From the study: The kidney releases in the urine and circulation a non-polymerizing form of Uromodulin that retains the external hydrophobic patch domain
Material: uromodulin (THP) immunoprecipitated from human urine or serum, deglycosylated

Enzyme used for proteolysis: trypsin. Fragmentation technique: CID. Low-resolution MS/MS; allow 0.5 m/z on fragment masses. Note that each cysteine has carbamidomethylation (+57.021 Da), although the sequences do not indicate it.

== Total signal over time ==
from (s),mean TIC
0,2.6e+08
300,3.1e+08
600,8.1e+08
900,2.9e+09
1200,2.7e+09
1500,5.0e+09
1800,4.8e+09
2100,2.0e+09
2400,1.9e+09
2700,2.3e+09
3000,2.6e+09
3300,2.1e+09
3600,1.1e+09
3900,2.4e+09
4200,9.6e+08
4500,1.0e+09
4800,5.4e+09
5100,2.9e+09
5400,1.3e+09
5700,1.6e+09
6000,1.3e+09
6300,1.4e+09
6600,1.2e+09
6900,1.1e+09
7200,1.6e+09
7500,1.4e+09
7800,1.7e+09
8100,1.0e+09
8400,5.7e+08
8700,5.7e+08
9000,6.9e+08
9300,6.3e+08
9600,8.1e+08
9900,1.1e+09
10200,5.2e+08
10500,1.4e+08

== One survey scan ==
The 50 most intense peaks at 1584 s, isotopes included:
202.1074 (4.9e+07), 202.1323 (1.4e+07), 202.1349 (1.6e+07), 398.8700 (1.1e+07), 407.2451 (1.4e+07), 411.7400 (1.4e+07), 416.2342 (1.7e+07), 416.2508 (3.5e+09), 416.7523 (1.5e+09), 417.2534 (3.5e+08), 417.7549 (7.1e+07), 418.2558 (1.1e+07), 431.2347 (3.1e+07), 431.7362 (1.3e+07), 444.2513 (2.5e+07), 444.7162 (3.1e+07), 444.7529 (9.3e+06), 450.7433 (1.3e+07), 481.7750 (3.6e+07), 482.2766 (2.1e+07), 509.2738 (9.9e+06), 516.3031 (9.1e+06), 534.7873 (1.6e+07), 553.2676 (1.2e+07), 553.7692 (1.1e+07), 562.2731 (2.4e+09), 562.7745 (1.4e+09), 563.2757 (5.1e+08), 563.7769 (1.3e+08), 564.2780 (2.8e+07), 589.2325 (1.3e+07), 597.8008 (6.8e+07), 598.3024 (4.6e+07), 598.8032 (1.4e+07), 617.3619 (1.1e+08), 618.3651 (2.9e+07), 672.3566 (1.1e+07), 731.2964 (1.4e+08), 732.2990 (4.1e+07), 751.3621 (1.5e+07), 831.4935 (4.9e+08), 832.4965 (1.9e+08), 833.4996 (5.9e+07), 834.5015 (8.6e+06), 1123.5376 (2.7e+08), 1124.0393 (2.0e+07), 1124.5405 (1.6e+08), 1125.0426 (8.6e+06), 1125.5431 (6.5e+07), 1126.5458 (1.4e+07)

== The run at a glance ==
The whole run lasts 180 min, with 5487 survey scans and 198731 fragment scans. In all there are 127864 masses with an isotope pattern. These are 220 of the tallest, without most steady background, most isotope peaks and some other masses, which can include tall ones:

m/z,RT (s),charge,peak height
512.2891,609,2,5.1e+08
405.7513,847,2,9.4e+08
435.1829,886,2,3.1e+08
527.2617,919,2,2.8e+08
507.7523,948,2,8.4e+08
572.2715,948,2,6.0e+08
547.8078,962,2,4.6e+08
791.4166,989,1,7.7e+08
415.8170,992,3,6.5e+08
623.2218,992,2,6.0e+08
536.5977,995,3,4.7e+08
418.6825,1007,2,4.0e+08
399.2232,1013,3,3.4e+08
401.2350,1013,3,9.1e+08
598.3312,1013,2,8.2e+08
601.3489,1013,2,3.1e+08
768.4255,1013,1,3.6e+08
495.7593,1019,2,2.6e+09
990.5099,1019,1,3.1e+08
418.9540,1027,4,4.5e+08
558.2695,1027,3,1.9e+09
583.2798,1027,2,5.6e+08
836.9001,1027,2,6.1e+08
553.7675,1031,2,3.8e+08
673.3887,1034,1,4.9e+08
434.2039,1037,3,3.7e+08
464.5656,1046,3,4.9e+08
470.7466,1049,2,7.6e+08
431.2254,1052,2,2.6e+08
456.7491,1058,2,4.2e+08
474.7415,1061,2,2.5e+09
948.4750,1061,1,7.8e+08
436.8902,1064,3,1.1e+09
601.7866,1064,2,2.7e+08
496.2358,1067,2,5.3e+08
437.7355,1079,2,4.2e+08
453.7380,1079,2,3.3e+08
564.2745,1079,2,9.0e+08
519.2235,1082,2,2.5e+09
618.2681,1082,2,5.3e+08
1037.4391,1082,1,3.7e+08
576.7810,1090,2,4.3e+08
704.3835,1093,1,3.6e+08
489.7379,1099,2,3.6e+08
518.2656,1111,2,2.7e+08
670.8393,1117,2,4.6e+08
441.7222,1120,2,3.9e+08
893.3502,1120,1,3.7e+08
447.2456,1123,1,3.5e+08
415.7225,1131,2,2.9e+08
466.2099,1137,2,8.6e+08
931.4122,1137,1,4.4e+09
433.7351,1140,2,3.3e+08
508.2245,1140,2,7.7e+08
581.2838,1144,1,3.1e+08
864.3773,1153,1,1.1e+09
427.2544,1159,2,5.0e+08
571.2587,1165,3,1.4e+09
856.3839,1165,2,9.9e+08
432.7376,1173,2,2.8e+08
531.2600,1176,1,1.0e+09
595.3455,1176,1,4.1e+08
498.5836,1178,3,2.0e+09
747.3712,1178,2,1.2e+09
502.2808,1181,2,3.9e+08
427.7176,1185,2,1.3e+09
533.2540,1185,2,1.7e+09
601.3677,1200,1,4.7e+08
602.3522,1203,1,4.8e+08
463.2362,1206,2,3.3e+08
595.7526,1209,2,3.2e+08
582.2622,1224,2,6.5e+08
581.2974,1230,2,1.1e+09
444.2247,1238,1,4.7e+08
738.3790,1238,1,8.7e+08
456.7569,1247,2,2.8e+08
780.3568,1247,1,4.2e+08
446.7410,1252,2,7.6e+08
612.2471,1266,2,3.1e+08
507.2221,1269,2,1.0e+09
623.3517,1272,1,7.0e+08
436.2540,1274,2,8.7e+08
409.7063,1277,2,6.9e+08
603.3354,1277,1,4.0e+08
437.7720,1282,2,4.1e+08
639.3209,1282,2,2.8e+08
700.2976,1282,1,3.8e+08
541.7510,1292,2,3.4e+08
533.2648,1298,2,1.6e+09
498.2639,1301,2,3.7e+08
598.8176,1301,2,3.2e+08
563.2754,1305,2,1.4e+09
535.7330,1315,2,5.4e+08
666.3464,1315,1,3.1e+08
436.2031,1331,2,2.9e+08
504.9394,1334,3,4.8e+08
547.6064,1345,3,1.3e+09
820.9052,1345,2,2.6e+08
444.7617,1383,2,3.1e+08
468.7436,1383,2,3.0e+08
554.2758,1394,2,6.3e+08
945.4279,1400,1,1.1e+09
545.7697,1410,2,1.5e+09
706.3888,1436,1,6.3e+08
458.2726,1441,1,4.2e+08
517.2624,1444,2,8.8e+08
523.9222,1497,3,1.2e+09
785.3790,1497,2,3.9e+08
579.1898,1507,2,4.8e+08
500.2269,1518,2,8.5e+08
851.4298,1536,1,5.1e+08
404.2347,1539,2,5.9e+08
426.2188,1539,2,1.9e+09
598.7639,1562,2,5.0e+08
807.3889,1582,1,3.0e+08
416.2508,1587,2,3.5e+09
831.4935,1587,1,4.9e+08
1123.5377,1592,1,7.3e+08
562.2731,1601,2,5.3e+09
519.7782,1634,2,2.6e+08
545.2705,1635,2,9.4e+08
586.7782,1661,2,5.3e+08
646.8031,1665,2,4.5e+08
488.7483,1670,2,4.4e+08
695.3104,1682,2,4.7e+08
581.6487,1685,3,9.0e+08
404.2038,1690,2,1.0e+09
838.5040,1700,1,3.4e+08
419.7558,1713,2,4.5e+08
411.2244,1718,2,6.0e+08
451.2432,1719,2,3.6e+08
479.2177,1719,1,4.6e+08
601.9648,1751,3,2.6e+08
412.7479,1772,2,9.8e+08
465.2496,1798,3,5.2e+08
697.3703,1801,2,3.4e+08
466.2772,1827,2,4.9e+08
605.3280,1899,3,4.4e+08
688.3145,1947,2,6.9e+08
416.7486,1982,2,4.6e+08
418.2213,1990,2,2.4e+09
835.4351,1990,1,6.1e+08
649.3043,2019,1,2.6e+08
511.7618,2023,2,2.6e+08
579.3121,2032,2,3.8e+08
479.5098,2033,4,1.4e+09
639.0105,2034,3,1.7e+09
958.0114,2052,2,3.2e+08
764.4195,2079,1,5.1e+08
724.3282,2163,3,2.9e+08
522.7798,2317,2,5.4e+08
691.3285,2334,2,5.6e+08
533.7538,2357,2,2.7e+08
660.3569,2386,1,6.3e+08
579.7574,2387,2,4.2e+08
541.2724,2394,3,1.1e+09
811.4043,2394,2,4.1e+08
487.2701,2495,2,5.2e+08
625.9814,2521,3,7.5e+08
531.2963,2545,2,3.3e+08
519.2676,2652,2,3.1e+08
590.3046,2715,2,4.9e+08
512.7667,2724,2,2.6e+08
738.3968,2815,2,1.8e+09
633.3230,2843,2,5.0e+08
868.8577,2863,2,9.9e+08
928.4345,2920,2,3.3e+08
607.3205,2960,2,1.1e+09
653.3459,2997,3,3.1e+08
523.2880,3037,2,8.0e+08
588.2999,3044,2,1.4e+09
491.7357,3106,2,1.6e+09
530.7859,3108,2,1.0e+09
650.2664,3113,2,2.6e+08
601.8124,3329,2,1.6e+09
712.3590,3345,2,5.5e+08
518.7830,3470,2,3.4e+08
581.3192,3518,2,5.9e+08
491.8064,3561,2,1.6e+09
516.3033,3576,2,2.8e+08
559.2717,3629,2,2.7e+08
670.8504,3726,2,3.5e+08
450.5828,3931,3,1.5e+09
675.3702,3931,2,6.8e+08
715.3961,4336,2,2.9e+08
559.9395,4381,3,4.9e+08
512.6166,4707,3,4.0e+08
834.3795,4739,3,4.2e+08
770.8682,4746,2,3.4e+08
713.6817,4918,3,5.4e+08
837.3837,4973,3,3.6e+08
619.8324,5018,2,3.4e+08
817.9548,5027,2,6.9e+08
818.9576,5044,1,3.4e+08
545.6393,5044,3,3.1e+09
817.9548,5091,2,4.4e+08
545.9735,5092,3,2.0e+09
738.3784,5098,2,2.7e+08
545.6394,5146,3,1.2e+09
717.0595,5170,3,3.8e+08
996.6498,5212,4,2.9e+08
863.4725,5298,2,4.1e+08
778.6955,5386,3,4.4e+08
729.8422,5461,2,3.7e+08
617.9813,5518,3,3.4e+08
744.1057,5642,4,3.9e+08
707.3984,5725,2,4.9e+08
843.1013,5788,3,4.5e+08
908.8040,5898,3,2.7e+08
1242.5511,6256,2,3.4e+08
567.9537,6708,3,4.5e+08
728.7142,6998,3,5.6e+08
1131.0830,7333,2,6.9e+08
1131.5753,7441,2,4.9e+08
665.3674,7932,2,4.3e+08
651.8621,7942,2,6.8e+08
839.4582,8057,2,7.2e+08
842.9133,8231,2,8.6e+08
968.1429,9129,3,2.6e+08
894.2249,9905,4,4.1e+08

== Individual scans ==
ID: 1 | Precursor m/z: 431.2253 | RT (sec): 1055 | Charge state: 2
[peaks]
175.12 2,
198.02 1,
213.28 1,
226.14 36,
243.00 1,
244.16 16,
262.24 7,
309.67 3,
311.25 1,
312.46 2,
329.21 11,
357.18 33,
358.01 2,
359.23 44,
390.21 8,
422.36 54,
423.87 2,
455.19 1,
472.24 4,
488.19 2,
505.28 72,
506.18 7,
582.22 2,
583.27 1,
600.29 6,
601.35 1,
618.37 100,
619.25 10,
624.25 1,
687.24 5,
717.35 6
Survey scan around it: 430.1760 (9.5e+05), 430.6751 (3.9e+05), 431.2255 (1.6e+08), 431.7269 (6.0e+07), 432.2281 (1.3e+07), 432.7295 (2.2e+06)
Fragment ions: 175.12 -> y1 | 262.24 -> y2 | 390.21 -> y3 | 505.28 -> y4 | 618.37 -> y5 | 309.67 -> y5++ | 717.35 -> y6 | 359.23 -> y6++ | 244.16 -> b3 | 357.18 -> b4 | 472.24 -> b5 | 687.24 -> b7 | 226.14 -> b3-H2O | 329.21 -> a4 | 422.36 -> parent-H2O++ | 358.01 -> b4 13C | 506.18 -> y4 13C | 619.25 -> y5 13C
Peptide call: GSVIDQSR
Reliability: almost certain, 99%
Runners-up: -
Source protein: Uromodulin (UMOD, P07911)

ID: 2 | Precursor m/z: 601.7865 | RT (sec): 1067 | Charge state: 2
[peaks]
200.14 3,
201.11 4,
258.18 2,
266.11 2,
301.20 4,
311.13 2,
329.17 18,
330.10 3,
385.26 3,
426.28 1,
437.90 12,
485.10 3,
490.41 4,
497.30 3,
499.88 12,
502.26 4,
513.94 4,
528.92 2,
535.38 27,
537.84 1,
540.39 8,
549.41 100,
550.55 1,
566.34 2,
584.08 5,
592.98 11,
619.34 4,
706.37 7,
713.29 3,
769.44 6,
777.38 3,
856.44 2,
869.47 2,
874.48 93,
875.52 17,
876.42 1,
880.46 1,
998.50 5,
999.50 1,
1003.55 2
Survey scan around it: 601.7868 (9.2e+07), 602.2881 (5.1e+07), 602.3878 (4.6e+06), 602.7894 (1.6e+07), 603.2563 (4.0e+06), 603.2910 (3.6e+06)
Fragment ions: 490.41 -> y4 | 619.34 -> y5 | 706.37 -> y6 | 777.38 -> y7 | 874.48 -> y8 | 437.90 -> y8++ | 1003.55 -> y9 | 502.26 -> y9++ | 200.14 -> b3 | 329.17 -> b4 | 426.28 -> b5 | 497.30 -> b6 | 713.29 -> b8 | 869.47 -> b9 | 998.50 -> b10 | 499.88 -> b10++ | 549.41 -> b11++ | 856.44 -> y8-H2O | 311.13 -> b4-H2O | 566.34 -> b7-H2O | 540.39 -> b11-H2O++ | 301.20 -> a4 | 592.98 -> parent-H2O++ | 875.52 -> y8 13C | 999.50 -> b10 13C
Peptide call: AGAEPASEREVS
Reliability: almost certain, 99%
Runners-up: -
Source protein: Isoform LMW of Kininogen-1 (KNG1, P01042-2) (or a close relative)

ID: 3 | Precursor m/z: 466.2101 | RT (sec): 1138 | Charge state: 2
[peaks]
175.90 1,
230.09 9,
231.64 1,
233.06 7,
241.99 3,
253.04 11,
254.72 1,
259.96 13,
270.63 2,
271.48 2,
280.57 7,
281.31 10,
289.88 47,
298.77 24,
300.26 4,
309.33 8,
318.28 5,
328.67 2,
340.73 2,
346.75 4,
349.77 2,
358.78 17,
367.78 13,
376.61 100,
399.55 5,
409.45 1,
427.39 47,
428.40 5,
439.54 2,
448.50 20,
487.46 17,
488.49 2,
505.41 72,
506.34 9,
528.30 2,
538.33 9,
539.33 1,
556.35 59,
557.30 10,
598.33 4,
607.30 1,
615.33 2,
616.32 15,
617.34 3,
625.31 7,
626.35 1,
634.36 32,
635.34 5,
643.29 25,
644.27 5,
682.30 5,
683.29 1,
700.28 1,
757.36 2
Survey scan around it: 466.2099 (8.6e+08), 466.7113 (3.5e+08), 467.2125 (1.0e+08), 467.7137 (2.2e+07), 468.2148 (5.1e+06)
Fragment ions: 376.61 -> y4 | 505.41 -> y5 | 634.36 -> y6 | 427.39 -> b4 | 556.35 -> b5 | 643.29 -> b6 | 487.46 -> y5-H2O | 616.32 -> y6-H2O | 281.31 -> b3-NH3 | 538.33 -> b5-H2O | 625.31 -> b6-H2O | 682.30 -> b7-H2O | 428.40 -> b4 13C | 488.49 -> y5-H2O 13C | 506.34 -> y5 13C | 557.30 -> b5 13C | 635.34 -> y6 13C | 644.27 -> b6 13C
Peptide call: (pyro)-QSVEESGGR
Reliability: almost certain, 99%
Runners-up: -

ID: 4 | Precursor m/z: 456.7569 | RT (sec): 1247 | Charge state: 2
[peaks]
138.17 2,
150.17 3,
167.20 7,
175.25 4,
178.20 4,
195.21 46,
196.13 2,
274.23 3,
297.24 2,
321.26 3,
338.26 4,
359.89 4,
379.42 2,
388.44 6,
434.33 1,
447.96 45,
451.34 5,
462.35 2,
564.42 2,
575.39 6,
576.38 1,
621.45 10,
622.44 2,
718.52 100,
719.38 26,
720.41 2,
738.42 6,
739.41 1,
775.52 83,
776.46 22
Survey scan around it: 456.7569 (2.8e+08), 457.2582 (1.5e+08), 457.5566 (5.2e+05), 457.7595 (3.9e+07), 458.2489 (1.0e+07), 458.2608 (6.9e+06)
Fragment ions: 175.25 -> y1 | 338.26 -> y2 | 451.34 -> y3 | 564.42 -> y4 | 621.45 -> y5 | 718.52 -> y6 | 359.89 -> y6++ | 775.52 -> y7 | 388.44 -> y7++ | 195.21 -> b2 | 462.35 -> b5 | 575.39 -> b6 | 738.42 -> b7 | 274.23 -> b3-H2O | 167.20 -> a2 | 447.96 -> parent-H2O++ | 576.38 -> b6 13C | 622.44 -> y5 13C | 719.38 -> y6 13C | 739.41 -> b7 13C | 776.46 -> y7 13C
Peptide call: HGPGLIYR
Reliability: almost certain, 99%
Runners-up: -
Source protein: Alpha-2-HS-glycoprotein (AHSG, P02765)

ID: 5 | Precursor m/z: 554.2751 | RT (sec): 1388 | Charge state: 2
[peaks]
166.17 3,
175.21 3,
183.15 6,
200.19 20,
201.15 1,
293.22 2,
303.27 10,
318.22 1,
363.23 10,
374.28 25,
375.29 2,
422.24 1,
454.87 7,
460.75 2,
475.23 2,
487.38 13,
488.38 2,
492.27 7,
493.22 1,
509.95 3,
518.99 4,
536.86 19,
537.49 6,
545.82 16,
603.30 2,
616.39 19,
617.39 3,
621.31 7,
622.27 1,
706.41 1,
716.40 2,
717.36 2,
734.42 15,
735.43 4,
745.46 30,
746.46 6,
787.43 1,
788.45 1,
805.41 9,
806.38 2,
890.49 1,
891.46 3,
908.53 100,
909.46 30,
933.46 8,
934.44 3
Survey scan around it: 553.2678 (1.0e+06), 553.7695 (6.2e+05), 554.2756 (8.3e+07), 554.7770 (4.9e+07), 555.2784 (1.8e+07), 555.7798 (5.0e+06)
Fragment ions: 175.21 -> y1 | 303.27 -> y2 | 374.28 -> y3 | 487.38 -> y4 | 616.39 -> y5 | 745.46 -> y6 | 908.53 -> y7 | 454.87 -> y7++ | 518.99 -> y8++ | 200.19 -> b2 | 363.23 -> b3 | 492.27 -> b4 | 621.31 -> b5 | 734.42 -> b6 | 805.41 -> b7 | 933.46 -> b8 | 890.49 -> y7-H2O | 891.46 -> y7-NH3 | 509.95 -> y8-H2O++ | 183.15 -> b2-NH3 | 475.23 -> b4-NH3 | 603.30 -> b5-H2O | 716.40 -> b6-H2O | 717.36 -> b6-NH3 | 787.43 -> b7-H2O | 788.45 -> b7-NH3 | 375.29 -> y3 13C | 488.38 -> y4 13C | 493.22 -> b4 13C | 617.39 -> y5 13C | 622.27 -> b5 13C | 735.43 -> b6 13C | 746.46 -> y6 13C | 806.38 -> b7 13C | 909.46 -> y7 13C | 934.44 -> b8 13C
Peptide call: AQYEEIAQR
Reliability: almost certain, 99%
Runners-up: -
Source protein: Keratin, type II cytoskeletal 2 epidermal (KRT2, P35908) (or a close relative), a common contaminant

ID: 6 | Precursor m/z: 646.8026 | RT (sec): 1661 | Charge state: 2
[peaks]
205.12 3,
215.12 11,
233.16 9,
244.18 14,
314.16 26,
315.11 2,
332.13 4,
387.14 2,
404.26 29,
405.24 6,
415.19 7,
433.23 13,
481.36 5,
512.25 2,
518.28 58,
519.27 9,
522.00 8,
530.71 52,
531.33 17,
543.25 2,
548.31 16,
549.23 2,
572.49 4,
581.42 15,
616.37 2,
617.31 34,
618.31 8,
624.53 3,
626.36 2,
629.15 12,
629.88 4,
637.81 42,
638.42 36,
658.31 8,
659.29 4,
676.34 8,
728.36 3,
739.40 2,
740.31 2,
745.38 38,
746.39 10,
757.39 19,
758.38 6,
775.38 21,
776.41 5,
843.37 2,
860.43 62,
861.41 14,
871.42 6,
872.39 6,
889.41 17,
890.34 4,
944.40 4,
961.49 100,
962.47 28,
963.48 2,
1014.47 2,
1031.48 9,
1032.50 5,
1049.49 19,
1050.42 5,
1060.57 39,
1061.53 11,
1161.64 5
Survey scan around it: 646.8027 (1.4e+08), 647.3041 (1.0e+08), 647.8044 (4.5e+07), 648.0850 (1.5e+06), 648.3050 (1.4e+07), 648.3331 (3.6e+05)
Fragment ions: 244.18 -> y2 | 404.26 -> y3 | 518.28 -> y4 | 617.31 -> y5 | 745.38 -> y6 | 860.43 -> y7 | 961.49 -> y8 | 481.36 -> y8++ | 1060.57 -> y9 | 530.71 -> y9++ | 1161.64 -> y10 | 581.42 -> y10++ | 233.16 -> b2 | 332.13 -> b3 | 433.23 -> b4 | 548.31 -> b5 | 676.34 -> b6 | 775.38 -> b7 | 889.41 -> b8 | 1049.49 -> b9 | 387.14 -> y3-NH3 | 728.36 -> y6-NH3 | 843.37 -> y7-NH3 | 944.40 -> y8-NH3 | 522.00 -> y9-H2O++ | 215.12 -> b2-H2O | 314.16 -> b3-H2O | 415.19 -> b4-H2O | 658.31 -> b6-H2O | 757.39 -> b7-H2O | 871.42 -> b8-H2O | 872.39 -> b8-NH3 | 1031.48 -> b9-H2O | 205.12 -> a2 | 637.81 -> parent-H2O++ | 519.27 -> y4 13C | 549.23 -> b5 13C | 618.31 -> y5 13C | 746.39 -> y6 13C | 776.41 -> b7 13C | 861.41 -> y7 13C | 890.34 -> b8 13C | 962.47 -> y8 13C | 1050.42 -> b9 13C | 1061.53 -> y9 13C
Peptide call: MTVTDQVNCPK
Reliability: almost certain, 99%
Runners-up: -
Source protein: Apolipoprotein D (APOD, P05090)

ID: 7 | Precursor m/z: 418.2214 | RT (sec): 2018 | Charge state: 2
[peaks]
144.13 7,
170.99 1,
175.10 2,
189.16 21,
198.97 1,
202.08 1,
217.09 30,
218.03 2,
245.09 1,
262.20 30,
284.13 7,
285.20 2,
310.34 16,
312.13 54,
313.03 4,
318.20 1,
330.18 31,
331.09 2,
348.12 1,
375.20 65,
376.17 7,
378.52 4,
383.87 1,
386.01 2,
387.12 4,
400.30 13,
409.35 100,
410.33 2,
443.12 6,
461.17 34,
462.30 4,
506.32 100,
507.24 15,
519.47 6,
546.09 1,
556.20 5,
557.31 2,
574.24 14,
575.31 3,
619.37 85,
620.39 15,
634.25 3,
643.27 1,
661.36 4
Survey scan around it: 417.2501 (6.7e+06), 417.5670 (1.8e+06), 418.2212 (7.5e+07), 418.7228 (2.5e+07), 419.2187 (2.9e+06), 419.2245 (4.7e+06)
Fragment ions: 175.10 -> y1 | 262.20 -> y2 | 375.20 -> y3 | 506.32 -> y4 | 619.37 -> y5 | 310.34 -> y5++ | 217.09 -> b2 | 330.18 -> b3 | 461.17 -> b4 | 574.24 -> b5 | 661.36 -> b6 | 312.13 -> b3-H2O | 443.12 -> b4-H2O | 556.20 -> b5-H2O | 189.16 -> a2 | 409.35 -> parent-H2O++ | 376.17 -> y3 13C | 462.30 -> b4 13C | 507.24 -> y4 13C | 557.31 -> b5-H2O 13C | 575.31 -> b5 13C | 620.39 -> y5 13C
Peptide call: DTLMISR
Reliability: highly likely, 95%
Runners-up: -
Source protein: Immunoglobulin gamma-1 heavy chain (P0DOX5) (or a close relative)

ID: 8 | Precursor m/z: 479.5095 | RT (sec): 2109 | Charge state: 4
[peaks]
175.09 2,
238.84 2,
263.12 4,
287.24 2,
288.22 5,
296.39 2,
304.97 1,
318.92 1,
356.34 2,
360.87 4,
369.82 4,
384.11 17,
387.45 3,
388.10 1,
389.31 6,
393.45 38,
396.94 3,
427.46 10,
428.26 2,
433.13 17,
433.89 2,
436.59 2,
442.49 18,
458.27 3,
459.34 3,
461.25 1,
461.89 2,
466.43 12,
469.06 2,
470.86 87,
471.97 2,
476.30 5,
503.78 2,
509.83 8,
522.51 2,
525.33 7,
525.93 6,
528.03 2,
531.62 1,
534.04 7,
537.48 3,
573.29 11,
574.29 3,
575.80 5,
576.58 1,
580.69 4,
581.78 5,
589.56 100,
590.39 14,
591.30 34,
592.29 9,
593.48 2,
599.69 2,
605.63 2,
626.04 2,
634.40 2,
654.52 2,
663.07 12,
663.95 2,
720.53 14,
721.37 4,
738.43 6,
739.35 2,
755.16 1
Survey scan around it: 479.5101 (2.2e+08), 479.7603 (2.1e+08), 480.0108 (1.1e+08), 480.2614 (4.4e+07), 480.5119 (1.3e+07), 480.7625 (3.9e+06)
Fragment ions: 288.22 -> y2 | 389.31 -> y3 | 476.30 -> y4 | 591.30 -> y5 | 738.43 -> y6 | 427.46 -> y10+++ | 525.33 -> b9++ | 589.56 -> b10++ | 393.45 -> b10+++ | 663.07 -> b11++ | 442.49 -> b11+++ | 720.53 -> b12++ | 458.27 -> y4-H2O | 573.29 -> y5-H2O | 592.29 -> y5 13C | 739.35 -> y6 13C
Peptide call: TARPPLREQQFN(deam)STIR
Reliability: almost certain, 98%
Runners-up: -

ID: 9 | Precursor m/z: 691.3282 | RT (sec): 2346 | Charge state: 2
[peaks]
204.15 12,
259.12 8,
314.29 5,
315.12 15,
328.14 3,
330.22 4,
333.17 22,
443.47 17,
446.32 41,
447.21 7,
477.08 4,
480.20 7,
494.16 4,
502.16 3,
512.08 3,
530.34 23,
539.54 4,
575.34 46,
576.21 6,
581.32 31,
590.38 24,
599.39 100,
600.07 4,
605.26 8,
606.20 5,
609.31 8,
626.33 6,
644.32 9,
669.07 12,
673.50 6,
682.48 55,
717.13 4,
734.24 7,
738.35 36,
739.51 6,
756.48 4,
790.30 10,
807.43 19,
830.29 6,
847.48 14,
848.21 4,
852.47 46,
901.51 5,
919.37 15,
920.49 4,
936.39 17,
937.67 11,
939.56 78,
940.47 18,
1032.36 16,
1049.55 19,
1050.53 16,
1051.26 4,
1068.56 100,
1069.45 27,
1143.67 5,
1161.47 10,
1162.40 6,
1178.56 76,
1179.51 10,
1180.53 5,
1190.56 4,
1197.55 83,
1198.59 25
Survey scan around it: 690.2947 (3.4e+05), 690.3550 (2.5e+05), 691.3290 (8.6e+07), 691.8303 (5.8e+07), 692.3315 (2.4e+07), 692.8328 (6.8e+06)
Fragment ions: 204.15 -> y2 | 333.17 -> y3 | 446.32 -> y4 | 575.34 -> y5 | 738.35 -> y6 | 852.47 -> y7 | 939.56 -> y8 | 1068.56 -> y9 | 1197.55 -> y10 | 599.39 -> y10++ | 314.29 -> b3 | 530.34 -> b5 | 644.32 -> b6 | 807.43 -> b7 | 936.39 -> b8 | 1049.55 -> b9 | 1178.56 -> b10 | 590.38 -> y10-H2O++ | 626.33 -> b6-H2O | 790.30 -> b7-NH3 | 919.37 -> b8-NH3 | 1161.47 -> b10-NH3 | 682.48 -> parent-H2O++ | 447.21 -> y4 13C | 576.21 -> y5 13C | 739.51 -> y6 13C | 920.49 -> b8-NH3 13C | 940.47 -> y8 13C | 1069.45 -> y9 13C | 1162.40 -> b10-NH3 13C | 1179.51 -> b10 13C | 1198.59 -> y10 13C
Peptide call: ALEESNYELEGK
Reliability: almost certain, 99%
Runners-up: -
Source protein: Keratin, type I cytoskeletal 10 (KRT10, P13645) (or a close relative), a common contaminant

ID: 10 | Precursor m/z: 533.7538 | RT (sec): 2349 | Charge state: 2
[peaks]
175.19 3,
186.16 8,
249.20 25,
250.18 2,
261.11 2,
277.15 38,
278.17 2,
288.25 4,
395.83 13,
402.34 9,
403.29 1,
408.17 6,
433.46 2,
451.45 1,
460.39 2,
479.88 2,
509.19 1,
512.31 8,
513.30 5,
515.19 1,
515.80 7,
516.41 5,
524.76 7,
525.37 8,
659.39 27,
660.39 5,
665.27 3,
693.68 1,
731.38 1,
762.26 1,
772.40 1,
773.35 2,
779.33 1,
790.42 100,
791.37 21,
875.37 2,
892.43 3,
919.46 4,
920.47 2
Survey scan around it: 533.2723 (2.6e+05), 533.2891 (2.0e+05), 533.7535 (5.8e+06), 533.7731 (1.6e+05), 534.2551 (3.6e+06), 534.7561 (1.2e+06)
Fragment ions: 175.19 -> y1 | 288.25 -> y2 | 402.34 -> y3 | 659.39 -> y5 | 790.42 -> y6 | 395.83 -> y6++ | 919.46 -> y7 | 277.15 -> b2 | 408.17 -> b3 | 665.27 -> b5 | 779.33 -> b6 | 892.43 -> b7 | 512.31 -> y4-H2O | 773.35 -> y6-NH3 | 249.20 -> a2 | 524.76 -> parent-H2O++ | 403.29 -> y3 13C | 660.39 -> y5 13C | 791.37 -> y6 13C | 920.47 -> y7 13C
Peptide call: FEMEQNLR
Reliability: almost certain, 98%
Runners-up: -
Source protein: Keratin, type I cytoskeletal 9 (KRT9, P35527) (or a close relative), a common contaminant

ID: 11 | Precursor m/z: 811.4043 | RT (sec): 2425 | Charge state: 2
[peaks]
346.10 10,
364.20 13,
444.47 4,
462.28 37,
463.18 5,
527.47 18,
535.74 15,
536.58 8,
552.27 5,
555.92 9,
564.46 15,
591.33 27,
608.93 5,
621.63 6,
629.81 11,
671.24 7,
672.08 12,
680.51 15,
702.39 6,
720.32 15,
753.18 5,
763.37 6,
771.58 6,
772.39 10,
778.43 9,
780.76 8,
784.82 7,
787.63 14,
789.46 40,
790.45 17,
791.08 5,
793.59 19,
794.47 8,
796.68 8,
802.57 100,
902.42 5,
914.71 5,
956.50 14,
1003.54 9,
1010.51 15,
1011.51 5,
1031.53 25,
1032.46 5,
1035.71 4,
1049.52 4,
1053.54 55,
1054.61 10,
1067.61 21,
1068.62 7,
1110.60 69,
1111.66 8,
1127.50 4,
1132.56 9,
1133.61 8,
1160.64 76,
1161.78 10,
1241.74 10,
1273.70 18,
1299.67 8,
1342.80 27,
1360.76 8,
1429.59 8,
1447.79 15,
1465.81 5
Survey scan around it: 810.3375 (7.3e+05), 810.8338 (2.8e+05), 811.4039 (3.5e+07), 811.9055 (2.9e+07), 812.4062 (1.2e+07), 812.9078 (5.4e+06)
Fragment ions: 462.28 -> y4 | 591.33 -> y5 | 720.32 -> y6 | 535.74 -> y9++ | 1127.50 -> y10 | 564.46 -> y10++ | 629.81 -> y11++ | 680.51 -> y12++ | 364.20 -> b3 | 552.27 -> b5 | 902.42 -> b8 | 1031.53 -> b9 | 1160.64 -> b10 | 1273.70 -> b11 | 1360.76 -> b12 | 1447.79 -> b13 | 702.39 -> y6-H2O | 956.50 -> y8-NH3 | 1053.54 -> y9-NH3 | 1110.60 -> y10-NH3 | 346.10 -> b3-H2O | 1003.54 -> a9 | 1132.56 -> a10 | 802.57 -> parent-H2O++ | 463.18 -> y4 13C | 1032.46 -> b9 13C | 1054.61 -> y9-NH3 13C | 1111.66 -> y10-NH3 13C | 1161.78 -> b10 13C
Peptide call: VYTMGPPREELSSR
Reliability: almost certain, 99%
Runners-up: -

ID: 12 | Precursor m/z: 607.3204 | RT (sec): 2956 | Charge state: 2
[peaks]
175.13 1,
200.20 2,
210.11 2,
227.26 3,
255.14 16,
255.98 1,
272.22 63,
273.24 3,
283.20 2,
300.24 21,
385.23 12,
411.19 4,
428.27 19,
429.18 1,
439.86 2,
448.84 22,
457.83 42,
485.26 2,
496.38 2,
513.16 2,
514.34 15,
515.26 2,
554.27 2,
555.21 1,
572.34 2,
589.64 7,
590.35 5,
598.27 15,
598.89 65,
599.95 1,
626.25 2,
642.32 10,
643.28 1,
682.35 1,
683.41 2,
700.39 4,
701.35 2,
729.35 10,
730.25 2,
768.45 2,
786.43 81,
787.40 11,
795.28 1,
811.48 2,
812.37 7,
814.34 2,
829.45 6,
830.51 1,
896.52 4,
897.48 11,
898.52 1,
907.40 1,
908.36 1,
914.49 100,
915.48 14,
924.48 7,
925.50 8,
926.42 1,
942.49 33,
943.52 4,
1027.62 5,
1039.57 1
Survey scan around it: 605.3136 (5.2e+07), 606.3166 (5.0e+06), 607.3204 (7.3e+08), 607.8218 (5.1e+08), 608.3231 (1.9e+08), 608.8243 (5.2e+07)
Fragment ions: 175.13 -> y1 | 385.23 -> y3 | 514.34 -> y4 | 642.32 -> y5 | 729.35 -> y6 | 786.43 -> y7 | 914.49 -> y8 | 457.83 -> y8++ | 1027.62 -> y9 | 300.24 -> b2 | 428.27 -> b3 | 485.26 -> b4 | 572.34 -> b5 | 700.39 -> b6 | 829.45 -> b7 | 942.49 -> b8 | 1039.57 -> b9 | 255.14 -> y2-NH3 | 768.45 -> y7-H2O | 896.52 -> y8-H2O | 897.48 -> y8-NH3 | 448.84 -> y8-H2O++ | 283.20 -> b2-NH3 | 411.19 -> b3-NH3 | 554.27 -> b5-H2O | 682.35 -> b6-H2O | 683.41 -> b6-NH3 | 812.37 -> b7-NH3 | 924.48 -> b8-H2O | 925.50 -> b8-NH3 | 272.22 -> y2 or a2 | 598.27 -> parent-H2O++ | 429.18 -> b3 13C | 515.26 -> y4 13C | 643.28 -> y5 13C | 701.35 -> b6 13C | 730.25 -> y6 13C | 787.40 -> y7 13C | 830.51 -> b7 13C | 898.52 -> y8-NH3 13C | 915.48 -> y8 13C | 926.42 -> b8-NH3 13C | 943.52 -> b8 13C
Peptide call: WLQGSQELPR
Reliability: almost certain, 99%
Runners-up: -
Source protein: Immunoglobulin heavy constant alpha 1 (IGHA1, P01876) (or a close relative)

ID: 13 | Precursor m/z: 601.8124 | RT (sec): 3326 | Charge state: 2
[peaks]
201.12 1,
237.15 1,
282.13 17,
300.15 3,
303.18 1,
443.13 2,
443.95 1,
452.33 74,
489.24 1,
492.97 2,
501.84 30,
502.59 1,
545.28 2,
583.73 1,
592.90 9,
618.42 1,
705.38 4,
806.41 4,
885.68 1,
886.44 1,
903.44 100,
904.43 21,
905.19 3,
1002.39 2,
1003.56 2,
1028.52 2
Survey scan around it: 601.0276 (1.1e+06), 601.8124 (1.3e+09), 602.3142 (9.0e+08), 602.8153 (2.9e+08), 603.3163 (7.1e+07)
Fragment ions: 303.18 -> y2 | 489.24 -> y3 | 705.38 -> y5 | 806.41 -> y6 | 903.44 -> y7 | 452.33 -> y7++ | 501.84 -> y8++ | 201.12 -> b2 | 300.15 -> b3 | 1028.52 -> b9 | 443.13 -> y7-H2O++ | 492.97 -> y8-H2O++ | 282.13 -> b3-H2O | 592.90 -> parent-H2O++ | 904.43 -> y7 13C
Peptide call: LSVPTSEWQR
Reliability: almost certain, 99%
Runners-up: -

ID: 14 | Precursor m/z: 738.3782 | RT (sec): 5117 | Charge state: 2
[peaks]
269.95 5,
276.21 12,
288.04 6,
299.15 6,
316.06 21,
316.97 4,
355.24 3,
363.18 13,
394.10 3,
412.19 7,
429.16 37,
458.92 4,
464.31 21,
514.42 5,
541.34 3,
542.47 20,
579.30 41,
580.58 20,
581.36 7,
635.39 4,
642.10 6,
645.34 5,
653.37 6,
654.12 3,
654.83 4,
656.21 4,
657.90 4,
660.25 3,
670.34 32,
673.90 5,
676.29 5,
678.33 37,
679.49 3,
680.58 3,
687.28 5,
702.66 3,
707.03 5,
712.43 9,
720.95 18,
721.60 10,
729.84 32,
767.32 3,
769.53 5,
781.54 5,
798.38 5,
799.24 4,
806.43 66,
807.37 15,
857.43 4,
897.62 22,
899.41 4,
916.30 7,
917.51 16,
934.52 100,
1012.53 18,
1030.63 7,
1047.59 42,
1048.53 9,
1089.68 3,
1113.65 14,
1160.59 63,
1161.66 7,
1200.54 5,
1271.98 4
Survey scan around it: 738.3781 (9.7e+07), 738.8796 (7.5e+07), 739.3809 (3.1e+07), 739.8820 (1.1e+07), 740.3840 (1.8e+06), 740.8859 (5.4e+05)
Fragment ions: 276.21 -> y2 | 363.18 -> y3 | 464.31 -> y4 | 579.30 -> y5 | 678.33 -> y6 | 806.43 -> y7 | 934.52 -> y8 | 1047.59 -> y9 | 1160.59 -> y10 | 645.34 -> y11++ | 316.06 -> b2 | 429.16 -> b3 | 542.47 -> b4 | 670.34 -> b5 | 798.38 -> b6 | 897.62 -> b7 | 1012.53 -> b8 | 1113.65 -> b9 | 1200.54 -> b10 | 917.51 -> y8-NH3 | 1030.63 -> y9-NH3 | 299.15 -> b2-NH3 | 653.37 -> b5-NH3 | 781.54 -> b6-NH3 | 514.42 -> a4 | 729.84 -> parent-H2O++ | 679.49 -> y6 13C | 807.37 -> y7 13C | 1048.53 -> y9 13C | 1161.66 -> y10 13C
Peptide call: WELLQQVDTSTR
Reliability: almost certain, 99%
Runners-up: -
Source protein: Keratin, type II cytoskeletal 1 (KRT1, P04264) (or a close relative), a common contaminant

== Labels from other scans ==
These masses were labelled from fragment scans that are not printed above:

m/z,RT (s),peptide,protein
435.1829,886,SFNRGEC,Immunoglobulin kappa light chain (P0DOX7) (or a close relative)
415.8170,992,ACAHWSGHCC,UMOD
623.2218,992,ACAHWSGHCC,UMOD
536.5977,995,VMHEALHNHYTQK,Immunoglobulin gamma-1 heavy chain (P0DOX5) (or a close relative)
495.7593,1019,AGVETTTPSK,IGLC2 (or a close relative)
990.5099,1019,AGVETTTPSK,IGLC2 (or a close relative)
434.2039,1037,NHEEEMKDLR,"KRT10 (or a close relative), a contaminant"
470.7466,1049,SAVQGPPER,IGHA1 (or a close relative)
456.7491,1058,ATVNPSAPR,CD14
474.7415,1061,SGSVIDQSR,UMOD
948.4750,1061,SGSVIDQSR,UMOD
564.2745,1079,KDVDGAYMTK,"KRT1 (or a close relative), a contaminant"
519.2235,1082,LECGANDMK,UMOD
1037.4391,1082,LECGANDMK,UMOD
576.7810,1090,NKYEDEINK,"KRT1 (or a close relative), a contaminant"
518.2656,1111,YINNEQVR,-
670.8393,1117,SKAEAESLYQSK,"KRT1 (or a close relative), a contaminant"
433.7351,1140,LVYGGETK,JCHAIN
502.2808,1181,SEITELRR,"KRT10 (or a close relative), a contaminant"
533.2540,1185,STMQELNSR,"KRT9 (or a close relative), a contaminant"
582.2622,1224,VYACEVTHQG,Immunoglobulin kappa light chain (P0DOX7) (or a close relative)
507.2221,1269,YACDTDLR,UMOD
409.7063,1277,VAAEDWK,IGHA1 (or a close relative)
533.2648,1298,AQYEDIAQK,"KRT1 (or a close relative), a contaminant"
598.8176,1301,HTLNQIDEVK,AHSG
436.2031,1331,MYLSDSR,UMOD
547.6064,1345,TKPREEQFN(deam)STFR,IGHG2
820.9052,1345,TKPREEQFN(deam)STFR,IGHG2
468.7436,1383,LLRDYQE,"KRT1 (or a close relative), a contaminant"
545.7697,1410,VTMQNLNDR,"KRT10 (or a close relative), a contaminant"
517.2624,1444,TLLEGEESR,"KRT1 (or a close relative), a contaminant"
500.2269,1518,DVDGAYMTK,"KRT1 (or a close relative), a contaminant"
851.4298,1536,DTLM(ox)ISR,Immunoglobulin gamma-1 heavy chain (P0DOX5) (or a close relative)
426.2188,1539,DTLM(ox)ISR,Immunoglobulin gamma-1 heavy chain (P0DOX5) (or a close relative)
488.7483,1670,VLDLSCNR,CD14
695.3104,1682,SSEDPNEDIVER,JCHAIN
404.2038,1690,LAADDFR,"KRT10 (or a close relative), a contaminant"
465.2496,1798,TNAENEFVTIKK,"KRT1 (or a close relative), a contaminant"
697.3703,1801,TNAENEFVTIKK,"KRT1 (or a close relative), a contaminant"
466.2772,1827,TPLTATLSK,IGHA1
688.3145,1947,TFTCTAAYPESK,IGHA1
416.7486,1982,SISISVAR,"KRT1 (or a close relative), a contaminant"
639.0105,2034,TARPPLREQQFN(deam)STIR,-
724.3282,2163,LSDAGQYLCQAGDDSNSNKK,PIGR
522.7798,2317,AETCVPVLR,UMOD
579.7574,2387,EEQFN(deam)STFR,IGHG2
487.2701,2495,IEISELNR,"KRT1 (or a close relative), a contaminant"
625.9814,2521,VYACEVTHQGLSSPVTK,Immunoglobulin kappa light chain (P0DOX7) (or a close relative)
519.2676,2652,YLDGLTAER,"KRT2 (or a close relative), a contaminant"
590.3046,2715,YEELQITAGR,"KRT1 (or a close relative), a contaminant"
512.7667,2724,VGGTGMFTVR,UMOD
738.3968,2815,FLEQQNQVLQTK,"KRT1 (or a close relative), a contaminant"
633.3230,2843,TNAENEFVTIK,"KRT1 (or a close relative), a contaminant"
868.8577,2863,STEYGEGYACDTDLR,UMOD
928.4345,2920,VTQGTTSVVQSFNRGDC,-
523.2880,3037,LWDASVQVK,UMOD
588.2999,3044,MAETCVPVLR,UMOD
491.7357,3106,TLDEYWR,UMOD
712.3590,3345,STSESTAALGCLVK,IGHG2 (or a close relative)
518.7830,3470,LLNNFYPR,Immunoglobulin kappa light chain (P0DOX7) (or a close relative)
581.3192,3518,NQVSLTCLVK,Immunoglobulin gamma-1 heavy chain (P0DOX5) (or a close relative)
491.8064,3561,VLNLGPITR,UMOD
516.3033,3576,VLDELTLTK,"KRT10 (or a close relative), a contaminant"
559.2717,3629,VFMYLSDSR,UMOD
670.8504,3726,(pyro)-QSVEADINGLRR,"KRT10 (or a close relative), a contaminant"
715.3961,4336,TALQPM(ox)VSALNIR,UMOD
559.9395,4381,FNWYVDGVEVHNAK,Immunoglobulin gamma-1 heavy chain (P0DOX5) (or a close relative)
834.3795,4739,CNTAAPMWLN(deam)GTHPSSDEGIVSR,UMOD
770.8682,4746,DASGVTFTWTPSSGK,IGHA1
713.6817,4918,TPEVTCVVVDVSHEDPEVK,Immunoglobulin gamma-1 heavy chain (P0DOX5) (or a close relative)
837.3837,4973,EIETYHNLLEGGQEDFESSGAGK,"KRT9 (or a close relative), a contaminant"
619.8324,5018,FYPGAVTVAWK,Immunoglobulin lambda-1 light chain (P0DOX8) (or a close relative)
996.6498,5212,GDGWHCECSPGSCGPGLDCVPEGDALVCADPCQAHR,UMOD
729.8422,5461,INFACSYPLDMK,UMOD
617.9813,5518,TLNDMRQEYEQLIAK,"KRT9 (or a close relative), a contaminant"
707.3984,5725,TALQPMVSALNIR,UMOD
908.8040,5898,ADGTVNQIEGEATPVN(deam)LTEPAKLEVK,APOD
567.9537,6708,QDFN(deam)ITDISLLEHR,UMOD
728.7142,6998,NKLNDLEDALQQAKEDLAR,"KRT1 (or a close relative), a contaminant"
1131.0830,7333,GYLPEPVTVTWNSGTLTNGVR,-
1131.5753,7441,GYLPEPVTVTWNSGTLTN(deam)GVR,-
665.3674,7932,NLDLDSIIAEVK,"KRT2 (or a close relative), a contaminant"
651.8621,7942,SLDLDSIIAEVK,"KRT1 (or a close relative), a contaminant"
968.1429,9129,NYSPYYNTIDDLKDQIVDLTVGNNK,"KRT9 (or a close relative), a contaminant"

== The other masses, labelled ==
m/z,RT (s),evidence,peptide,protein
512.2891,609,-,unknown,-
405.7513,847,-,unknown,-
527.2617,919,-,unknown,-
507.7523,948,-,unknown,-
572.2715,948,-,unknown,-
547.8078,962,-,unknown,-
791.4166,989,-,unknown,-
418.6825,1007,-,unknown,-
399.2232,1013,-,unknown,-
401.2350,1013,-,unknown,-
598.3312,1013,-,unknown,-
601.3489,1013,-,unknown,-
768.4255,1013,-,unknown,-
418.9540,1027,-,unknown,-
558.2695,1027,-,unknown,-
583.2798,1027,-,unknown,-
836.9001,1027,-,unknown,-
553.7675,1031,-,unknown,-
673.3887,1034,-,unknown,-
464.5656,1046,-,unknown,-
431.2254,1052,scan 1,GSVIDQSR,UMOD
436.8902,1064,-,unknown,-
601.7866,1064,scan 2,AGAEPASEREVS,KNG1 (or a close relative)
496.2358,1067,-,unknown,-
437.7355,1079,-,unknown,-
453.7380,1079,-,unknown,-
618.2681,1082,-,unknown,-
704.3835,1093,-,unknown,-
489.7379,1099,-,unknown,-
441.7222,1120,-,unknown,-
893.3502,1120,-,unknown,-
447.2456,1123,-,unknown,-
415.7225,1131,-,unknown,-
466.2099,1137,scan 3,(pyro)-QSVEESGGR,-
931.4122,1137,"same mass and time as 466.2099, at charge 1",(pyro)-QSVEESGGR,-
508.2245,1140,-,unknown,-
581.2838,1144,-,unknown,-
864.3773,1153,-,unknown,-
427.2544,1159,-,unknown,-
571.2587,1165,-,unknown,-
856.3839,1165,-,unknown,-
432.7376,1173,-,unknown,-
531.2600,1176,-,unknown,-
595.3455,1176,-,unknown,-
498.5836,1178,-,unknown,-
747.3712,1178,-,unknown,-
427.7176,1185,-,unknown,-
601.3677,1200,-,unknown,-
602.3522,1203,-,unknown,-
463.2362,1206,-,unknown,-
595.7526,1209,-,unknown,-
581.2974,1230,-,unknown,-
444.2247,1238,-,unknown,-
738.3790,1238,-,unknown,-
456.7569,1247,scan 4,HGPGLIYR,AHSG
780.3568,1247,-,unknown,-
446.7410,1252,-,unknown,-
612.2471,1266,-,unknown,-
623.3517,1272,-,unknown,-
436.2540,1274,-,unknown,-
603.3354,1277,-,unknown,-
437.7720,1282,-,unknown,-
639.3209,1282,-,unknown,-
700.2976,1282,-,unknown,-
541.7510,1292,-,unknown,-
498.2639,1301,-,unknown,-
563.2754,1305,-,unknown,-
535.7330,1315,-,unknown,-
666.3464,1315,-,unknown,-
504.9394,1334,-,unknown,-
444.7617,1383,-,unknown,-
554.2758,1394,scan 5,AQYEEIAQR,"KRT2 (or a close relative), a contaminant"
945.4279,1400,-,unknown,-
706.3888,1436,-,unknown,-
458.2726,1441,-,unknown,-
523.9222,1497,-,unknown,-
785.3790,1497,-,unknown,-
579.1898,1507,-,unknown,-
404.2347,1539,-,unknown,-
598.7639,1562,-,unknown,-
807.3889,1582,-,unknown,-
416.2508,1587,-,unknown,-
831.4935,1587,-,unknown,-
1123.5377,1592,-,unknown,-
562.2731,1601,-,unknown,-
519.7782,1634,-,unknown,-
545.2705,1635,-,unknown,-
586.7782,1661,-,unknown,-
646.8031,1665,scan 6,MTVTDQVNCPK,APOD
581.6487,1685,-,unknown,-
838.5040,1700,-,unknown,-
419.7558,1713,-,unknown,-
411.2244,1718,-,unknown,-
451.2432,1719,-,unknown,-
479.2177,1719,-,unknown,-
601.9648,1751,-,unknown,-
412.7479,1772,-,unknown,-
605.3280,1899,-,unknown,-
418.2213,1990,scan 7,DTLMISR,Immunoglobulin gamma-1 heavy chain (P0DOX5) (or a close relative)
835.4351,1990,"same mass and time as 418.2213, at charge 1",DTLMISR,Immunoglobulin gamma-1 heavy chain (P0DOX5) (or a close relative)
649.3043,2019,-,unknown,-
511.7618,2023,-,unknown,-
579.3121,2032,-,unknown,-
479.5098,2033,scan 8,TARPPLREQQFN(deam)STIR,-
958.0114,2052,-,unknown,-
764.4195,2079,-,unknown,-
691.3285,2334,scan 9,ALEESNYELEGK,"KRT10 (or a close relative), a contaminant"
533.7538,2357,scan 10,FEMEQNLR,"KRT9 (or a close relative), a contaminant"
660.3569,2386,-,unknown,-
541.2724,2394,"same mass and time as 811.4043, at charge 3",VYTMGPPREELSSR,-
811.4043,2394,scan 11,VYTMGPPREELSSR,-
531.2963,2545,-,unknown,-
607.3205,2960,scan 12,WLQGSQELPR,IGHA1 (or a close relative)
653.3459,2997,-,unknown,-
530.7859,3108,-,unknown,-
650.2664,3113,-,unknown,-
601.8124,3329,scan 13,LSVPTSEWQR,-
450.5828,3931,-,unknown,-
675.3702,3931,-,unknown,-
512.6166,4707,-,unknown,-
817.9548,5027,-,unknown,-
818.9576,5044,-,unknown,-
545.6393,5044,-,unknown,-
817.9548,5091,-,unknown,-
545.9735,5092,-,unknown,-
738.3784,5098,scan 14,WELLQQVDTSTR,"KRT1 (or a close relative), a contaminant"
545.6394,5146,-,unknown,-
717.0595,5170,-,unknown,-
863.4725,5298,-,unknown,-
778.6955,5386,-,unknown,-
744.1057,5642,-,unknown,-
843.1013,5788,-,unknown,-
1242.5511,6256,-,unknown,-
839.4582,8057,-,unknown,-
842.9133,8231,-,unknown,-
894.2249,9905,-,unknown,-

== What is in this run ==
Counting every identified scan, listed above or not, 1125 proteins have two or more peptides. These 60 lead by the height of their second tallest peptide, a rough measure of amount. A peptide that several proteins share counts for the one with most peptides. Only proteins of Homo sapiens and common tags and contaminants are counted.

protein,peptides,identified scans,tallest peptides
"Uromodulin (UMOD, P07911)",183,1052,2.5e+09 2.5e+09 1.6e+09
"Keratin, type II cytoskeletal 1 (KRT1, P04264), a common contaminant",196,923,1.8e+09 1.6e+09 9.0e+08
"Keratin, type I cytoskeletal 9 (KRT9, P35527), a common contaminant",165,814,1.7e+09 1.3e+09 3.6e+08
"Keratin, type I cytoskeletal 10 (KRT10, P13645), a common contaminant",140,433,1.5e+09 1.0e+09 5.6e+08
"Immunoglobulin heavy constant alpha 1 (IGHA1, P01876)",81,229,1.1e+09 7.6e+08 6.9e+08
Immunoglobulin kappa light chain (P0DOX7),59,336,7.5e+08 6.5e+08 3.4e+08
Immunoglobulin gamma-1 heavy chain (P0DOX5),113,378,2.4e+09 5.9e+08 5.4e+08
"Immunoglobulin heavy constant gamma 2 (IGHG2, P01859)",52,284,1.3e+09 5.5e+08 4.2e+08
"Keratin, type II cytoskeletal 2 epidermal (KRT2, P35908), a common contaminant",129,394,6.3e+08 4.3e+08 3.8e+08
"Monocyte differentiation antigen CD14 (CD14, P08571)",120,200,4.4e+08 4.2e+08 2.5e+08
"Immunoglobulin J chain (JCHAIN, P01591)",27,60,4.7e+08 3.3e+08 1.1e+08
"Alpha-2-HS-glycoprotein (AHSG, P02765)",36,111,3.2e+08 2.8e+08 1.4e+08
"Apolipoprotein D (APOD, P05090)",34,103,4.5e+08 2.7e+08 2.5e+08
"Polymeric immunoglobulin receptor (PIGR, P01833)",136,277,2.9e+08 2.5e+08 2.3e+08
"Kininogen-1 (KNG1, P01042)",91,187,2.2e+08 2.1e+08 1.9e+08
Immunoglobulin lambda-1 light chain (P0DOX8) (or a close relative),40,89,3.4e+08 1.5e+08 1.3e+08
"Keratin, type I cytoskeletal 14 (KRT14, P02533), a common contaminant",76,188,1.5e+08 1.3e+08 1.1e+08
"Gelsolin (GSN, P06396)",88,166,1.7e+08 1.3e+08 1.2e+08
"Collagen alpha-1(VI) chain (COL6A1, P12109)",86,151,1.5e+08 1.3e+08 5.6e+07
"Immunoglobulin G-binding protein A (spa, P38507, Staphylococcus aureus), a common contaminant",40,58,1.3e+08 1.2e+08 1.1e+08
"Actin, cytoplasmic 2 (ACTG1, P63261)",65,159,1.3e+08 1.1e+08 8.8e+07
"Pro-epidermal growth factor (EGF, P01133)",116,204,1.1e+08 1.0e+08 4.5e+07
"Hemoglobin subunit beta (HBB, P68871)",54,96,2.4e+08 1.0e+08 1.0e+08
"Plasma protease C1 inhibitor (SERPING1, P05155)",47,82,2.4e+08 1.0e+08 4.0e+07
"Beta-defensin 1 (DEFB1, P60022)",19,26,1.6e+08 8.9e+07 2.4e+07
"Alpha-1-antitrypsin (SERPINA1, P01009)",71,153,1.8e+08 8.7e+07 8.3e+07
"Inter-alpha-trypsin inhibitor heavy chain H4 (ITIH4, Q14624)",94,195,1.4e+08 8.0e+07 5.5e+07
"Plasma serine protease inhibitor (SERPINA5, P05154)",69,140,1.8e+08 8.0e+07 7.7e+07
"Immunoglobulin kappa variable 3-20 (IGKV3-20, P01619)",20,34,1.2e+08 7.4e+07 3.1e+07
"Ganglioside GM2 activator (GM2A, P17900)",19,31,1.5e+08 7.4e+07 7.2e+07
"EGF-containing fibulin-like extracellular matrix protein 1 (EFEMP1, Q12805)",51,111,7.7e+07 7.3e+07 4.6e+07
"Keratin, type I cytoskeletal 16 (KRT16, P08779), a common contaminant",46,123,1.2e+08 7.2e+07 6.2e+07
"Lysosomal alpha-glucosidase (GAA, P10253)",108,199,9.2e+07 7.1e+07 7.1e+07
"Immunoglobulin lambda constant 2 (IGLC2, P0DOY2) (or a close relative)",6,22,2.6e+09 7.1e+07 3.5e+07
"Basement membrane-specific heparan sulfate proteoglycan core protein (HSPG2, P98160)",62,92,9.0e+07 6.9e+07 4.2e+07
"Trypsin (P00761, Sus scrofa), a common contaminant",24,44,1.1e+08 6.5e+07 4.0e+07
"Vitelline membrane outer layer protein 1 homolog (VMO1, Q7Z5L0)",21,41,7.3e+07 5.8e+07 1.6e+07
"Clusterin (CLU, P10909)",53,94,8.0e+07 5.7e+07 4.9e+07
"Keratin, type II cytoskeletal 6A (KRT6A, P02538), a common contaminant",70,118,9.2e+07 5.6e+07 5.5e+07
"Protein AMBP (AMBP, P02760)",48,81,7.4e+07 5.6e+07 2.8e+07
"Mannan-binding lectin serine protease 2 (MASP2, O00187)",37,75,6.6e+07 5.6e+07 3.7e+07
"Keratin, type II cytoskeletal 5 (KRT5, P13647), a common contaminant",49,83,1.6e+08 5.3e+07 3.7e+07
"Vesicular integral-membrane protein VIP36 (LMAN2, Q12907)",43,78,8.6e+07 5.2e+07 3.0e+07
"Hemoglobin subunit alpha (HBA1, P69905)",27,57,6.0e+07 5.2e+07 4.2e+07
"N-acetylmuramoyl-L-alanine amidase (PGLYRP2, Q96PD5)",72,118,5.1e+07 5.1e+07 4.2e+07
"Vasorin (VASN, Q6EMK4)",50,66,1.8e+08 4.9e+07 3.7e+07
"L-lactate dehydrogenase B chain (LDHB, P07195)",34,50,5.3e+07 4.7e+07 4.3e+07
Immunoglobulin alpha-2 heavy chain (P0DOX2),23,50,6.8e+07 4.4e+07 4.0e+07
"Immunoglobulin heavy variable 3-74 (IGHV3-74, A0A0B4J1X5)",15,29,6.4e+07 4.4e+07 3.3e+07
"Resistin (RETN, Q9HD89)",17,34,5.2e+07 4.3e+07 2.5e+07
"Complement C4-A (C4A, P0C0L4)",94,147,9.5e+07 3.7e+07 2.7e+07
"Apolipoprotein A-IV (APOA4, P06727)",47,64,5.3e+07 3.5e+07 3.0e+07
"Keratin, type I cytoskeletal 17 (KRT17, Q04695), a common contaminant",25,45,4.2e+07 3.4e+07 3.3e+07
"Stromal cell-derived factor 1 (CXCL12, P48061)",8,14,3.8e+07 3.3e+07 1.2e+07
"Glutaminyl-peptide cyclotransferase (QPCT, Q16769)",32,63,3.5e+07 3.2e+07 2.6e+07
"Carboxypeptidase E (CPE, P16870)",36,51,3.2e+07 3.2e+07 2.9e+07
"Urokinase-type plasminogen activator (PLAU, P00749)",50,73,3.9e+07 3.1e+07 2.8e+07
"Alpha-enolase (ENO1, P06733)",38,59,4.7e+07 3.0e+07 1.5e+07
"Immunoglobulin heavy constant gamma 4 (IGHG4, P01861)",13,33,7.8e+07 3.0e+07 1.5e+07
"Prostate-specific antigen (KLK3, P07288)",27,53,6.2e+07 2.9e+07 1.4e+07